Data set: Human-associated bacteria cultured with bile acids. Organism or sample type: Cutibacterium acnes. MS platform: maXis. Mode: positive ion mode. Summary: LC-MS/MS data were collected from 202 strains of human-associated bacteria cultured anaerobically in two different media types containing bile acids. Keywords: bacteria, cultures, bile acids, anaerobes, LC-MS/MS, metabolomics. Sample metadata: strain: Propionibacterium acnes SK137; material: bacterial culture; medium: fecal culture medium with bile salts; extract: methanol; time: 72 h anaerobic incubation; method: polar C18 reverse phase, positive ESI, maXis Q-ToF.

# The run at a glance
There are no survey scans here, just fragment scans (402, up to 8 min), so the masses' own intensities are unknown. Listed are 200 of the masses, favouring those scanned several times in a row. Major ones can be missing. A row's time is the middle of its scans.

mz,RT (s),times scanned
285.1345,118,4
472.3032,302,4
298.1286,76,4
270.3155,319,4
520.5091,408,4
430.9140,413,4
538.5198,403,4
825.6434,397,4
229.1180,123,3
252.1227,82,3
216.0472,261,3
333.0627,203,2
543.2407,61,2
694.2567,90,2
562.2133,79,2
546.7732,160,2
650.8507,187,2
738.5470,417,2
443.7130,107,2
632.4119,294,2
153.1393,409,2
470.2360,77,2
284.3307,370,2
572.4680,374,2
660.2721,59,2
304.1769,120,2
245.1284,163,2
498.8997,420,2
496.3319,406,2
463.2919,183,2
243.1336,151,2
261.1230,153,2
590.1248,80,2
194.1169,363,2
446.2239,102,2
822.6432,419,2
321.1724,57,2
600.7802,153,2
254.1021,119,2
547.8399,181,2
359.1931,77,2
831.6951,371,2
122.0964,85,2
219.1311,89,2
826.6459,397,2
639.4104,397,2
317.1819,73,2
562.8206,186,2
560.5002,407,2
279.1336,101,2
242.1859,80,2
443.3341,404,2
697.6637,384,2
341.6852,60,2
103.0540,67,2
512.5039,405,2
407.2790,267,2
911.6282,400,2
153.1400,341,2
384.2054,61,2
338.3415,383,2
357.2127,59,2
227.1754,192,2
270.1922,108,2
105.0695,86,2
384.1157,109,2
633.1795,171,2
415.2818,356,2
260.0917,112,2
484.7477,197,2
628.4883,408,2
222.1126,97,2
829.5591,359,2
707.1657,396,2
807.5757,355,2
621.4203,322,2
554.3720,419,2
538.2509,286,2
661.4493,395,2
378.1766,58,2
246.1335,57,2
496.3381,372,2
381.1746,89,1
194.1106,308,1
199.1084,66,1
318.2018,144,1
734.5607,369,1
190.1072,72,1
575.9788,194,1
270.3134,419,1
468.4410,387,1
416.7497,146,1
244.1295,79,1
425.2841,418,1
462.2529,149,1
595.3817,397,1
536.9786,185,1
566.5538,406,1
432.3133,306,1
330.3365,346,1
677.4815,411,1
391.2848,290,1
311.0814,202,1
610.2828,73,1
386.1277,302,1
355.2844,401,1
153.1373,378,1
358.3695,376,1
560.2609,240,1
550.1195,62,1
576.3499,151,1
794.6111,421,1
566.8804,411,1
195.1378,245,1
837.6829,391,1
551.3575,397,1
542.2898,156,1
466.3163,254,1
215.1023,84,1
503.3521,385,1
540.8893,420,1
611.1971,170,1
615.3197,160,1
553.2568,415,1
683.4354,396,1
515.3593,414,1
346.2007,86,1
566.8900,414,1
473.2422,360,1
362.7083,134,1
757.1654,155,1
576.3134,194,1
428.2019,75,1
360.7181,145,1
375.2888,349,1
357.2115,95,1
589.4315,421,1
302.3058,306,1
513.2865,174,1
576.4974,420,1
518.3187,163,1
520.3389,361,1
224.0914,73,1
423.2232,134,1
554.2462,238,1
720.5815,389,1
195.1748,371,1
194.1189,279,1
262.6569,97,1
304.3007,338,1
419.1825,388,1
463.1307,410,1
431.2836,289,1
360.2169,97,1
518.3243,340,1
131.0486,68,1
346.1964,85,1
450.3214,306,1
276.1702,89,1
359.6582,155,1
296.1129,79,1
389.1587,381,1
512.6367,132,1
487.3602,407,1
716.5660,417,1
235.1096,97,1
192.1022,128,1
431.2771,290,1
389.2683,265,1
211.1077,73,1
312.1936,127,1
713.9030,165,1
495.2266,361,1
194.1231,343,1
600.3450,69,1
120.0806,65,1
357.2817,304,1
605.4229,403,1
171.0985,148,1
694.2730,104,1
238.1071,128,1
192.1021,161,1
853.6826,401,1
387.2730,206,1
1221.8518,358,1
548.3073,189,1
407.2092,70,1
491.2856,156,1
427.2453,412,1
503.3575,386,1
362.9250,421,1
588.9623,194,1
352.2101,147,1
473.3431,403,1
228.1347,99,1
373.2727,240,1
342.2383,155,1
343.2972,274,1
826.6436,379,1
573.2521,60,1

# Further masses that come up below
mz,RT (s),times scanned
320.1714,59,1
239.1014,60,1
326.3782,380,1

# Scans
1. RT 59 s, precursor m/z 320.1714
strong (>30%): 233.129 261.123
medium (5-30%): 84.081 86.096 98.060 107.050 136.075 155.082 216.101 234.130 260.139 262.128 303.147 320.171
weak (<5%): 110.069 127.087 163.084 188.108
[M+H]+ of C15H21N5O3; a weak lead is N=C(N)NCCCC1NC(=O)C(Cc2ccc(O)cc2)NC1=O or something close to it. Confidence 0.65.
Annotated peaks:
- 84.081 C5H10N+
- 86.096 C5H12N+
- 98.060 C5H8NO+
- 107.050 C7H7O+
- 127.087 C6H11N2O+ (loss of C9H11N3O2)
- 136.075 C8H10NO+ (loss of C7H12N4O2)
- 155.082 C7H11N2O2+ (loss of C8H11N3O)
- 216.101 C11H12N4O+•
- 233.129 C13H17N2O2+ (loss of C2H5N3O)
- 260.139 C14H18N3O2+ (loss of CH4N2O)
- 261.123 C14H17N2O3+ (loss of CH5N3)
- 320.171 C15H22N5O3+ (precursor)

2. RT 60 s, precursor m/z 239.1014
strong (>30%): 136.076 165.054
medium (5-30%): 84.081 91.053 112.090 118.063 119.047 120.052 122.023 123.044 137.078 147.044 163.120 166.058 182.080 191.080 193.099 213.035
[M+H]+ of C11H14N2O4; a weak lead is Gly-Tyr, NCC(=O)NC(Cc1ccc(O)cc1)C(=O)O or something close to it. Confidence 0.58. Likely class: Carboxylic acids and derivatives.
Annotated peaks:
- 84.081 C5H10N+ (loss of C6H5NO4)
- 91.053 C7H7+ (loss of C4H8N2O4)
- 122.023 C6H4NO2+ (loss of C5H11NO2)
- 123.044 C7H7O2+ (loss of C4H8N2O2)
- 136.076 C8H10NO+ (loss of C3H5NO3)
- 147.044 C9H7O2+ (loss of C2H8N2O2)
- 165.054 C9H9O3+ (loss of C2H6N2O)

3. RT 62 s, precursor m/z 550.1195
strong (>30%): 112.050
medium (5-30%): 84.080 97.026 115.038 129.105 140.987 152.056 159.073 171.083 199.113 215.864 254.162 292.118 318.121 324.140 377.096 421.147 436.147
[M+H]+ of C18H24N5O13P; a weak lead is Nc1ccn(C2OC(COP(=O)(O)OC3C(O)C(CO)OC3n3ccc(=O)[nH]c3=O)C(O)C2O)c(=O)n1 or something close to it. A better scan would help confirm this. Confidence 0.51.
Annotated peaks:
- 84.080 C5H10N+
- 112.050 C4H6N3O+
- 199.113 C14H15O+

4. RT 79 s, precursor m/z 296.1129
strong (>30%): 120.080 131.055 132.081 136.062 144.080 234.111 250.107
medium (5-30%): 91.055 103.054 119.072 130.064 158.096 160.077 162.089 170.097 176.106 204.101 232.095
[M+H]+ of C14H17NO6; a weak lead is 2-[[(1R)-1-carboxy-2-phenylethyl]amino]pentanedioic acid, O=C(O)CCC(NC(Cc1ccccc1)C(=O)O)C(=O)O or something close to it. Confidence 0.50.
Possible structures for C14H17NO6 [M+H]+ (probability):
- 2-[[(1R)-1-carboxy-2-phenylethyl]amino]pentanedioic acid, O=C(O)CCC(NC(Cc1ccccc1)C(=O)O)C(=O)O (0.20)
- other (0.80)
Annotated peaks:
- 91.055 C7H7+
- 103.054 C8H7+ (loss of C6H11NO6)
- 120.080 C8H10N+ (loss of C6H8O6)
- 130.064 C9H8N+ (loss of C5H10O6)
- 132.081 C9H10N+ (loss of C5H8O6)
- 144.080 C10H10N+ (loss of C4H8O6)
- 158.096 C11H12N+ (loss of C3H6O6)
- 170.097 C12H12N+ (loss of C2H6O6)
- 204.101 C12H14NO2+ (loss of C2H4O4)
- 234.111 C13H16NO3+ (loss of CH2O3)
- 250.107 C13H16NO4+ (loss of CH2O2)

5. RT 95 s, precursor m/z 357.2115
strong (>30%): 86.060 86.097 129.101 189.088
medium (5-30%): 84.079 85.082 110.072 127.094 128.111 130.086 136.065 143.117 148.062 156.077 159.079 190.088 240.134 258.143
[M+H]+ of C16H28N4O5; a weak lead is Ile-Pro-Gln, CCC(C)C(N)C(=O)N1CCCC1C(=O)NC(CCC(N)=O)C(=O)O or something close to it. A better scan would help confirm this. Confidence 0.50.
Possible structures for C16H28N4O5 [M+H]+ (probability):
- Ile-Pro-Gln, CCC(C)C(N)C(=O)N1CCCC1C(=O)NC(CCC(N)=O)C(=O)O (0.28)
- Leu-Pro-Gln, CC(C)CC(N)C(=O)N1CCCC1C(=O)NC(CCC(N)=O)C(=O)O (0.14)
- other (0.58)
Annotated peaks:
- 86.060 C4H8NO+
- 86.097 C5H12N+
- 130.086 C6H12NO2+
- 156.077 C6H10N3O2+
- 159.079 C9H9N3+•
- 189.088 C7H13N2O4+ (loss of C9H16N2O)
- 240.134 C11H18N3O3+ (loss of C5H11NO2)

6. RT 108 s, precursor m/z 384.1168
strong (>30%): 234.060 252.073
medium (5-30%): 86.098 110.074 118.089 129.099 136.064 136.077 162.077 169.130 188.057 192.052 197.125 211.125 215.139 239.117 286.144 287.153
[M+H]+ of C14H17N5O8; a weak lead is S-N6-succinyladenosine, O=C(O)CC(Nc1ncnc2c1ncn2C1OC(CO)C(O)C1O)C(=O)O or something close to it. Confidence 0.59.
Possible structures for C14H17N5O8 [M+H]+ (probability):
- S-N6-succinyladenosine, O=C(O)CC(Nc1ncnc2c1ncn2C1OC(CO)C(O)C1O)C(=O)O (0.47)
- other (0.53)
Annotated peaks:
- 188.057 C8H6N5O+ (loss of C6H12O7)
- 192.052 C7H6N5O2+ (loss of C7H12O6)
- 234.060 C8H12NO7+ (loss of C6H6N4O)
- 252.073 C9H10N5O4+ (loss of C5H8O4)

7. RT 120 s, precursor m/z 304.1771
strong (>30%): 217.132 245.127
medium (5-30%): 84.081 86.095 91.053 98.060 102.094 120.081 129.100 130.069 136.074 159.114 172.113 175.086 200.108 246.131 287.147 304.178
Likely N=C(N)NCCCC1NC(=O)C(Cc2ccccc2)NC1=O or a close isomer (C15H21N5O2, [M+H]+). Confidence 0.72.
Annotated peaks:
- 84.081 C5H10N+
- 98.060 C5H8NO+
- 120.081 C8H10N+ (loss of C7H12N4O2)
- 159.114 C7H15N2O2+ (loss of C8H7N3)
- 175.086 C10H11N2O+ (loss of C5H11N3O)
- 217.132 C11H15N5+•
- 304.178 C15H22N5O2+ (precursor)

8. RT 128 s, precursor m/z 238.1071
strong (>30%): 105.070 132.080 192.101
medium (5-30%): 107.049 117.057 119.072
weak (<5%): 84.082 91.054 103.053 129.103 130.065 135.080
[M+H]+ of C12H15NO4; a weak lead is 2-[(2-methoxyacetyl)amino]-3-phenylpropanoic acid, COCC(=O)NC(Cc1ccccc1)C(=O)O or something close to it. Confidence 0.51.
Possible structures for C12H15NO4 [M+H]+ (probability):
- 2-[(2-methoxyacetyl)amino]-3-phenylpropanoic acid, COCC(=O)NC(Cc1ccccc1)C(=O)O (0.34)
- N-lactoyl-phenylalanine, CC(O)C(=O)NC(Cc1ccccc1)C(=O)O (0.05)
- other (0.61)
Annotated peaks:
- 91.054 C7H7+ (loss of C5H9NO4)
- 105.070 C8H9+ (loss of C4H7NO4)
- 107.049 C7H7O+ (loss of C5H9NO3)
- 117.057 C8H7N+•
- 132.080 C9H10N+ (loss of C3H6O4)
- 135.080 C9H11O+ (loss of C3H5NO3)

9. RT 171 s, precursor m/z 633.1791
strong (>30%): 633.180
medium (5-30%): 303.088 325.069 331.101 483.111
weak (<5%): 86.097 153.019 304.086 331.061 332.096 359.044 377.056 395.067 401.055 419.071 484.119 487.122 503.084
Likely Hesperidin, COc1ccc(C2CC(=O)c3c(O)cc(OC4OC(COC5OC(C)C(O)C(O)C5O)C(O)C(O)C4O)cc3O2)cc1O or a close isomer (C28H34O15, [M+Na]+). Confidence 0.87. Likely class: Flavonoids.
Possible structures for C28H34O15 [M+Na]+ (probability):
- Hesperidin, COc1ccc(C2CC(=O)c3c(O)cc(OC4OC(COC5OC(C)C(O)C(O)C5O)C(O)C(O)C4O)cc3O2)cc1O (0.30)
- Neohesperidin, COc1ccc(C2CC(=O)c3c(O)cc(OC4OC(CO)C(O)C(O)C4OC4OC(C)C(O)C(O)C4O)cc3O2)cc1O (0.10)
- COc1cc(C2CC(=O)c3c(O)cc(OC4OC(CO)C(O)C(O)C4OC4OC(C)C(O)C(O)C4O)cc3O2)ccc1O (0.04)
- other (0.56)
Annotated peaks:
- 153.019 C7H5O4+
- 331.061 C20H11O5+
- 331.101 C12H20NaO9+
- 487.122 C22H24NaO11+ (loss of C6H10O4)
- 633.180 C28H34NaO15+ (precursor)

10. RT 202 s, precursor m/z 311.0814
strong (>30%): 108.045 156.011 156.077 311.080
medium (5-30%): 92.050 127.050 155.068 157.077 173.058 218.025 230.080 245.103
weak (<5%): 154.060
Likely Sulfadimethoxine, COc1cc(NS(=O)(=O)c2ccc(N)cc2)nc(OC)n1 (C12H14N4O4S, [M+H]+). Confidence 0.79.
Possible structures for C12H14N4O4S [M+H]+ (probability):
- Sulfadimethoxine, COc1cc(NS(=O)(=O)c2ccc(N)cc2)nc(OC)n1 (0.79)
- sulphamoprine, COc1cc(OC)nc(NS(=O)(=O)c2ccc(N)cc2)n1 (0.09)
- Sulfadoxine, COc1ncnc(NS(=O)(=O)c2ccc(N)cc2)c1OC (0.05)
- other (0.07)
Annotated peaks:
- 92.050 C6H6N+
- 108.045 C6H6NO+
- 127.050 C5H7N2O2+ (loss of C7H8N2O2S)
- 156.011 C6H6NO2S+ (loss of C6H9N3O2)
- 156.077 C6H10N3O2+ (loss of C6H5NO2S)
- 157.077 C10H9N2+ (loss of C2H6N2O4S)
- 173.058 C9H7N3O+•
- 245.103 C12H13N4O2+ (loss of H2O2S)
- 311.080 C12H15N4O4S+ (precursor)

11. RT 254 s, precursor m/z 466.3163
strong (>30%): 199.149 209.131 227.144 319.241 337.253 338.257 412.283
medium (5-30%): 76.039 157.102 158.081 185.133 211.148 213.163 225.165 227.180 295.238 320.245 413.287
[M+H]+ of glycocholic acid (C26H43NO6); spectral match. CC(CCC(=O)NCC(=O)O)C1CCC2C3C(O)CC4CC(O)CCC4(C)C3CC(O)C12C.
Annotated peaks:
- 76.039 C2H6NO2+
- 157.102 C12H13+
- 158.081 C7H12NO3+
- 185.133 C14H17+
- 211.148 C16H19+
- 213.163 C16H21+
- 225.165 C17H21+
- 227.144 C16H19O+
- 319.241 C24H31+
- 337.253 C24H33O+
- 412.283 C26H38NO3+ (loss of 3 H2O)

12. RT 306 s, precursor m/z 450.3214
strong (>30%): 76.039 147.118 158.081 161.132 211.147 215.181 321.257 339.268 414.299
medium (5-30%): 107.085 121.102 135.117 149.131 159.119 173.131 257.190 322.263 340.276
Likely Glycoursodeoxycholic acid, CC(CCC(=O)NCC(=O)O)C1CCC2C3C(O)CC4CC(O)CCC4(C)C3CCC12C (C26H43NO5, [M+H]+). Confidence 0.80. Likely class: Steroids and steroid derivatives.
Possible structures for C26H43NO5 [M+H]+ (probability):
- Glycoursodeoxycholic acid, CC(CCC(=O)NCC(=O)O)C1CCC2C3C(O)CC4CC(O)CCC4(C)C3CCC12C (0.80)
- glycodeoxycholic acid, CC(CCC(=O)NCC(=O)O)C1CCC2C3CCC4CC(O)CCC4(C)C3CC(O)C12C (0.03)
- other (0.17)
Annotated peaks:
- 76.039 C2H6NO2+
- 107.085 C8H11+
- 135.117 C10H15+
- 158.081 C7H12NO3+
- 257.190 C18H25O+ (loss of C8H19NO4)
- 321.257 C24H33+
- 339.268 C24H35O+
- 340.276 C24H36O+•
- 414.299 C26H40NO3+ (loss of 2 H2O)

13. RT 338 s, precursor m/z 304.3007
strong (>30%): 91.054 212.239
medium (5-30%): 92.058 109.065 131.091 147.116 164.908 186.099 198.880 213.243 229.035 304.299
Likely Benzododecinium, CCCCCCCCCCCC[N+](C)(C)Cc1ccccc1 or a close isomer (C21H38N, [M]+). A better scan would help confirm this. Confidence 0.86.
Annotated peaks:
- 91.054 C7H7+
- 147.116 C11H15+ (loss of C10H23N)
- 304.299 C21H38N+ (precursor)

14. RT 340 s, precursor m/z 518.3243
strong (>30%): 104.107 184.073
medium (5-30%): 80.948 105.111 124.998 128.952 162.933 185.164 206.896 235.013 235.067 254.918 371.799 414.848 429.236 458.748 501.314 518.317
Fragments are those of a lysophosphatidylcholine. Mass fits LPC 18:3, C26H48NO7P, as [M+H]+.
Annotated peaks:
- 104.107 C5H14NO+
- 184.073 C5H15NO4P+

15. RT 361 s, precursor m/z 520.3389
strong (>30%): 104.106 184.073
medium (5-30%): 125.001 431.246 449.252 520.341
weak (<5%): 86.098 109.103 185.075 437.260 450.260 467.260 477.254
Lipid: LPC 18:2 (C26H50NO7P, [M+H]+).
Annotated peaks:
- 104.106 C5H14NO+
- 184.073 C5H15NO4P+
- 520.341 C26H51NO7P+ (precursor)

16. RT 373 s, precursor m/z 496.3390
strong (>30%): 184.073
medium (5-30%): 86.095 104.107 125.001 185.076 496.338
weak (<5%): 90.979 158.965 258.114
Fragments are those of a lysophosphatidylcholine. Mass fits LPC 16:0, C24H50NO7P, as [M+H]+.
Annotated peaks:
- 104.107 C5H14NO+
- 184.073 C5H15NO4P+
- 496.338 C24H51NO7P+ (precursor)

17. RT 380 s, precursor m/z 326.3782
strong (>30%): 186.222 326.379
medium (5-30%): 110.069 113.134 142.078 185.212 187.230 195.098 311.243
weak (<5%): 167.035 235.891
[M]+ of C22H48N; a weak lead is Didecyl-dimethylammonium, CCCCCCCCCC[N+](C)(C)CCCCCCCCCC or something close to it.

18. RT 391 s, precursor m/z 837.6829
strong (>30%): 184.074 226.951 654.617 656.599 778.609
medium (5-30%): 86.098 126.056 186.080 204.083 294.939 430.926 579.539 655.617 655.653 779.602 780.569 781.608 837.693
Tentatively the lipid SM 44:4;O2 (C49H93N2O6P, [M+H]+). Confidence 0.56.
Annotated peaks:
- 126.056 C6H8NO2+
- 184.074 C5H15NO4P+
- 654.617 C44H80NO2+ (loss of C5H14NO4P)
- 656.599 C43H78NO3+ (loss of C6H16NO3P)
- 778.609 C46H85NO6P+ (loss of C3H9N)
- 779.602 C45H84N2O6P+ (loss of C4H10)
- 837.693 C49H94N2O6P+ (precursor)

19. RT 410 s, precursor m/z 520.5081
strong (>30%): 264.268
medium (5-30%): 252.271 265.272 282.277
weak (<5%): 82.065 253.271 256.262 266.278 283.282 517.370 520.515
Fragments are those of a ceramide. Mass fits Cer 18:1;O2/16:0, C34H67NO3, as [M+H-H2O]+.
Annotated peaks:
- 82.065 C5H8N+
- 264.268 C18H34N+
- 520.515 C34H66NO2+ (precursor)

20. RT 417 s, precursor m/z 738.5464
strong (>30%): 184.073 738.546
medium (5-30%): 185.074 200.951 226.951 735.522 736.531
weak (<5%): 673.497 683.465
ether phosphatidylcholine; PC O-34:5; C42H76NO7P; [M+H]+. Sum composition; the individual chains are not resolved.
Annotated peaks:
- 184.073 C5H15NO4P+
- 738.546 C42H77NO7P+ (precursor)

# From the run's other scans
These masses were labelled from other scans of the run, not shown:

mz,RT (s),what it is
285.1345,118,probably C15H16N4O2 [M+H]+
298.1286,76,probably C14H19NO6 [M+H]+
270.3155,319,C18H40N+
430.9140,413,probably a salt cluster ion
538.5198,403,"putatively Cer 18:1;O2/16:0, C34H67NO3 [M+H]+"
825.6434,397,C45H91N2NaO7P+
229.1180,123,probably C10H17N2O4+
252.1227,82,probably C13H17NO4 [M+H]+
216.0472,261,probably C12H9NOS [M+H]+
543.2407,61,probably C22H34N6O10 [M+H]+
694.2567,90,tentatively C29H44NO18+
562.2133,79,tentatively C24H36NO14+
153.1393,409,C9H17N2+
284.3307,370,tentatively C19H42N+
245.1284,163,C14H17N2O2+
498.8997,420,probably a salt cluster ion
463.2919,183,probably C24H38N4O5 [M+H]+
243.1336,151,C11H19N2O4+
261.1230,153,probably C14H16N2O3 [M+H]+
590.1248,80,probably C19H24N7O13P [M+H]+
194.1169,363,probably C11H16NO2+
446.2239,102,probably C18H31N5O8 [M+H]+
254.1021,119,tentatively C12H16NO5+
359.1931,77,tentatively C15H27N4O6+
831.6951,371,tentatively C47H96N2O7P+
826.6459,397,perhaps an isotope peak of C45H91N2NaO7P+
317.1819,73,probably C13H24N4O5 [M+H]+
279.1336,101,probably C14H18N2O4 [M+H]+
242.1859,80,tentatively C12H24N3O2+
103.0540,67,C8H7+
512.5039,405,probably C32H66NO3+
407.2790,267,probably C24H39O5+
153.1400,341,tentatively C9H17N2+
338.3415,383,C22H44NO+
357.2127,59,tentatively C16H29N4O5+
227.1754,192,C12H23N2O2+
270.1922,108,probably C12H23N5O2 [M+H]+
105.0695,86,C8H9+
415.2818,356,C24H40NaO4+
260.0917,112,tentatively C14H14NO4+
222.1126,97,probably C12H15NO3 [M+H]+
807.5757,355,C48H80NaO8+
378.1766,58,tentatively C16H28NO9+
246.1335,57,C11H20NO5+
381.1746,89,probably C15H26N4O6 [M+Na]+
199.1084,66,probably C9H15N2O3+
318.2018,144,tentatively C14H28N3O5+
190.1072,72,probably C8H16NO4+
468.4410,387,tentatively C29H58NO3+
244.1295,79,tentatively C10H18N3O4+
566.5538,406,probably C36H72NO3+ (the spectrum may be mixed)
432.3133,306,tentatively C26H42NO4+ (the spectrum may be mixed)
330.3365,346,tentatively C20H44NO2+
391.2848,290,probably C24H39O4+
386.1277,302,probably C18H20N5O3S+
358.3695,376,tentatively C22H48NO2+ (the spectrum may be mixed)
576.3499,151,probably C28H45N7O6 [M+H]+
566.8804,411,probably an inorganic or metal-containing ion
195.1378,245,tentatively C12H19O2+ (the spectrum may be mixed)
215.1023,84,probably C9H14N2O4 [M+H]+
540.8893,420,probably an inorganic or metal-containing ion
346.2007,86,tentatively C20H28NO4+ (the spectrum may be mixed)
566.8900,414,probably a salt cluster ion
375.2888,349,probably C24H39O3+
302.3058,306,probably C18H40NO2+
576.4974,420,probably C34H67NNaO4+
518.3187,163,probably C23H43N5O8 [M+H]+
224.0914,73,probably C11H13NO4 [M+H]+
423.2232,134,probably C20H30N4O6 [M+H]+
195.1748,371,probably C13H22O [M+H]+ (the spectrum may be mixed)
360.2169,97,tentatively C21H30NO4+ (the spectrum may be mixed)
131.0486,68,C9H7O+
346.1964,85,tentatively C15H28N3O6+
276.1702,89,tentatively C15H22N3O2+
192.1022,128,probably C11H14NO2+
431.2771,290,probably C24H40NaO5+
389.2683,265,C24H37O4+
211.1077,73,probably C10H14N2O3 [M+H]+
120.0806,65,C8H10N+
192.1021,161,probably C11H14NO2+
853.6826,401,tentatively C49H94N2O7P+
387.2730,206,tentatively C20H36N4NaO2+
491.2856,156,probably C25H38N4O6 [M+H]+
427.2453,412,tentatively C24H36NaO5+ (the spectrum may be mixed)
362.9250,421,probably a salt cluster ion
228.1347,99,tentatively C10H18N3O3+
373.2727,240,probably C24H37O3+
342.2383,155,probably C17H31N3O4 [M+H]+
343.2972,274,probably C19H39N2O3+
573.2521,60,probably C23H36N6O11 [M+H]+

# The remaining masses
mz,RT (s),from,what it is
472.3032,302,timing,probably [M+Na]+ of the molecule that gives 450.3214 (likely Glycoursodeoxycholic acid)
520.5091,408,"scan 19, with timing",probably [M+H-H2O]+ of the molecule that gives 538.5198 (putatively Cer 18:1;O2/16:0)
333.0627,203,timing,"probably [M+Na]+ of the molecule that gives 311.0814 (likely Sulfadimethoxine), often an added standard"
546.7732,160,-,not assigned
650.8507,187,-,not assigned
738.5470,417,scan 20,"PC O-34:5, C42H76NO7P [M+H]+"
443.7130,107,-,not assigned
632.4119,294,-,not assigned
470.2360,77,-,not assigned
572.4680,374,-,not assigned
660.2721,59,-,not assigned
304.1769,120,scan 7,"likely N=C(N)NCCCC1NC(=O)C(Cc2ccccc2)NC1=O or an isomer, C15H21N5O2 [M+H]+"
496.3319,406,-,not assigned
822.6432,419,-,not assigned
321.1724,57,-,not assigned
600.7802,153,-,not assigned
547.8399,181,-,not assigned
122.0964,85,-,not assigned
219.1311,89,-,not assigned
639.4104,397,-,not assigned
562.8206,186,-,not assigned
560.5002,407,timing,probably [M+Na]+ of the molecule that gives 538.5198 (putatively Cer 18:1;O2/16:0)
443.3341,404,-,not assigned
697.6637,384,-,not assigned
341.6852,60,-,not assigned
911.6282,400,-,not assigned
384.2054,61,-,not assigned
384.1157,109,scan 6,"tentatively S-N6-succinyladenosine or an isomer, C14H17N5O8 [M+H]+"
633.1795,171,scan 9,"likely Hesperidin or an isomer, C28H34O15 [M+Na]+"
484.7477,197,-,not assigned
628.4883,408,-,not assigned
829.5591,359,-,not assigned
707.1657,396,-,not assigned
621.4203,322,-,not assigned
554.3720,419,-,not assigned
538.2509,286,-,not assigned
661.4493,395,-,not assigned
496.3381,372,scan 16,"LPC 16:0, C24H50NO7P [M+H]+"
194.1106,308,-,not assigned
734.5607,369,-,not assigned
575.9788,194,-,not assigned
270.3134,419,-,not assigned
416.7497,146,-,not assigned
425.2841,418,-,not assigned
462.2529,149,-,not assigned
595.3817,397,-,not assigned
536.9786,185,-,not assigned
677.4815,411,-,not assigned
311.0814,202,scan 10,"likely Sulfadimethoxine, C12H14N4O4S [M+H]+, often an added standard"
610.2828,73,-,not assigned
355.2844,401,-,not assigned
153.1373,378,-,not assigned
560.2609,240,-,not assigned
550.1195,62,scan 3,"tentatively Nc1ccn(C2OC(COP(=O)(O)OC3C(O)C(CO)OC3n3ccc(=O)[nH]c3=O)C(O)C2O)c(=O)n1 or an isomer, C18H24N5O13P [M+H]+"
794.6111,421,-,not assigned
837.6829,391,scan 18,"tentatively SM 44:4;O2, C49H93N2O6P [M+H]+"
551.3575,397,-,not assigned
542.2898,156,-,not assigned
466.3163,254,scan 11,"putatively glycocholic acid, C26H43NO6 [M+H]+"
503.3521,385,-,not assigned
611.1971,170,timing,probably [M+H]+ of the molecule that gives 633.1795 (likely Hesperidin or an isomer)
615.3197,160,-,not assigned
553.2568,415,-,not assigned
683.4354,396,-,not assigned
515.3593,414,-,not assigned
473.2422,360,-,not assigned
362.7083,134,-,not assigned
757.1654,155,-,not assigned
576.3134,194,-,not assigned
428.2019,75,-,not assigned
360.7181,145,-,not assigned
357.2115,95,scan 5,"tentatively Ile-Pro-Gln or an isomer, C16H28N4O5 [M+H]+"
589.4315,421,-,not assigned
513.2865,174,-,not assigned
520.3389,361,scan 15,"LPC 18:2, C26H50NO7P [M+H]+"
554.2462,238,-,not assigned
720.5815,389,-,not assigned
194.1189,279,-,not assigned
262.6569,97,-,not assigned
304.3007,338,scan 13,"likely Benzododecinium or an isomer, C21H38N [M]+, usually a lab contaminant"
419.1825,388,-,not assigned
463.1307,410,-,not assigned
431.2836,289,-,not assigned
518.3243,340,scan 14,"LPC 18:3, C26H48NO7P [M+H]+"
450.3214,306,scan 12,"likely Glycoursodeoxycholic acid, C26H43NO5 [M+H]+"
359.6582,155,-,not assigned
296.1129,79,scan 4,"tentatively 2-[[(1R)-1-carboxy-2-phenylethyl]amino]pentanedioic acid or an isomer, C14H17NO6 [M+H]+"
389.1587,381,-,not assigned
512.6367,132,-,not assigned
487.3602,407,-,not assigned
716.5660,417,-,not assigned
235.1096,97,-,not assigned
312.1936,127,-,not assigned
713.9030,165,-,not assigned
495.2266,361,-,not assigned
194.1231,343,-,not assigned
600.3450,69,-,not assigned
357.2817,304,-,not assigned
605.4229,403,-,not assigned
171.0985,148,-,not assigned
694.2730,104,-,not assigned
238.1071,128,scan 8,"tentatively 2-[(2-methoxyacetyl)amino]-3-phenylpropanoic acid or an isomer, C12H15NO4 [M+H]+"
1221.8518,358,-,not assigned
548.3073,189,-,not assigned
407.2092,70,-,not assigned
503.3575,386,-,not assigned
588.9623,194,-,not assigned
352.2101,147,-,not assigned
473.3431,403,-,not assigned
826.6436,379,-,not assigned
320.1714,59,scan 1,"tentatively N=C(N)NCCCC1NC(=O)C(Cc2ccc(O)cc2)NC1=O or an isomer, C15H21N5O3 [M+H]+"
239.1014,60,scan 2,"tentatively Gly-Tyr or an isomer, C11H14N2O4 [M+H]+"
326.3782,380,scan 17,"tentatively Didecyl-dimethylammonium or an isomer, C22H48N [M]+, usually a lab contaminant"

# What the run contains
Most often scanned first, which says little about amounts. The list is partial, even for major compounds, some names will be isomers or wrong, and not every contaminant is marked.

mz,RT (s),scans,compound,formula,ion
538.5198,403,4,putatively Cer 18:1;O2/16:0,C34H67NO3,[M+H]+
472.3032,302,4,likely Glycoursodeoxycholic acid,C26H43NO5,probably [M+Na]+
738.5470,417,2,PC O-34:5,C42H76NO7P,[M+H]+
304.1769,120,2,likely N=C(N)NCCCC1NC(=O)C(Cc2ccccc2)NC1=O or an isomer,C15H21N5O2,[M+H]+
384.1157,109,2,tentatively S-N6-succinyladenosine or an isomer,C14H17N5O8,[M+H]+
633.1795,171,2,likely Hesperidin or an isomer,C28H34O15,[M+Na]+
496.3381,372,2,LPC 16:0,C24H50NO7P,[M+H]+
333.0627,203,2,"likely Sulfadimethoxine, often an added standard",C12H14N4O4S,probably [M+Na]+
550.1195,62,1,tentatively Nc1ccn(C2OC(COP(=O)(O)OC3C(O)C(CO)OC3n3ccc(=O)[nH]c3=O)C(O)C2O)c(=O)n1 or an isomer,C18H24N5O13P,[M+H]+
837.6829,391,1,tentatively SM 44:4;O2,C49H93N2O6P,[M+H]+
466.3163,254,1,putatively glycocholic acid,C26H43NO6,[M+H]+
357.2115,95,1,tentatively Ile-Pro-Gln or an isomer,C16H28N4O5,[M+H]+
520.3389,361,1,LPC 18:2,C26H50NO7P,[M+H]+
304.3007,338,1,"likely Benzododecinium or an isomer, usually a lab contaminant",C21H38N,[M]+
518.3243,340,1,LPC 18:3,C26H48NO7P,[M+H]+
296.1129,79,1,tentatively 2-[[(1R)-1-carboxy-2-phenylethyl]amino]pentanedioic acid or an isomer,C14H17NO6,[M+H]+
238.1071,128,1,tentatively 2-[(2-methoxyacetyl)amino]-3-phenylpropanoic acid or an isomer,C12H15NO4,[M+H]+
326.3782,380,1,"tentatively Didecyl-dimethylammonium or an isomer, usually a lab contaminant",C22H48N,[M]+
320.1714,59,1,tentatively N=C(N)NCCCC1NC(=O)C(Cc2ccc(O)cc2)NC1=O or an isomer,C15H21N5O3,[M+H]+
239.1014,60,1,tentatively Gly-Tyr or an isomer,C11H14N2O4,[M+H]+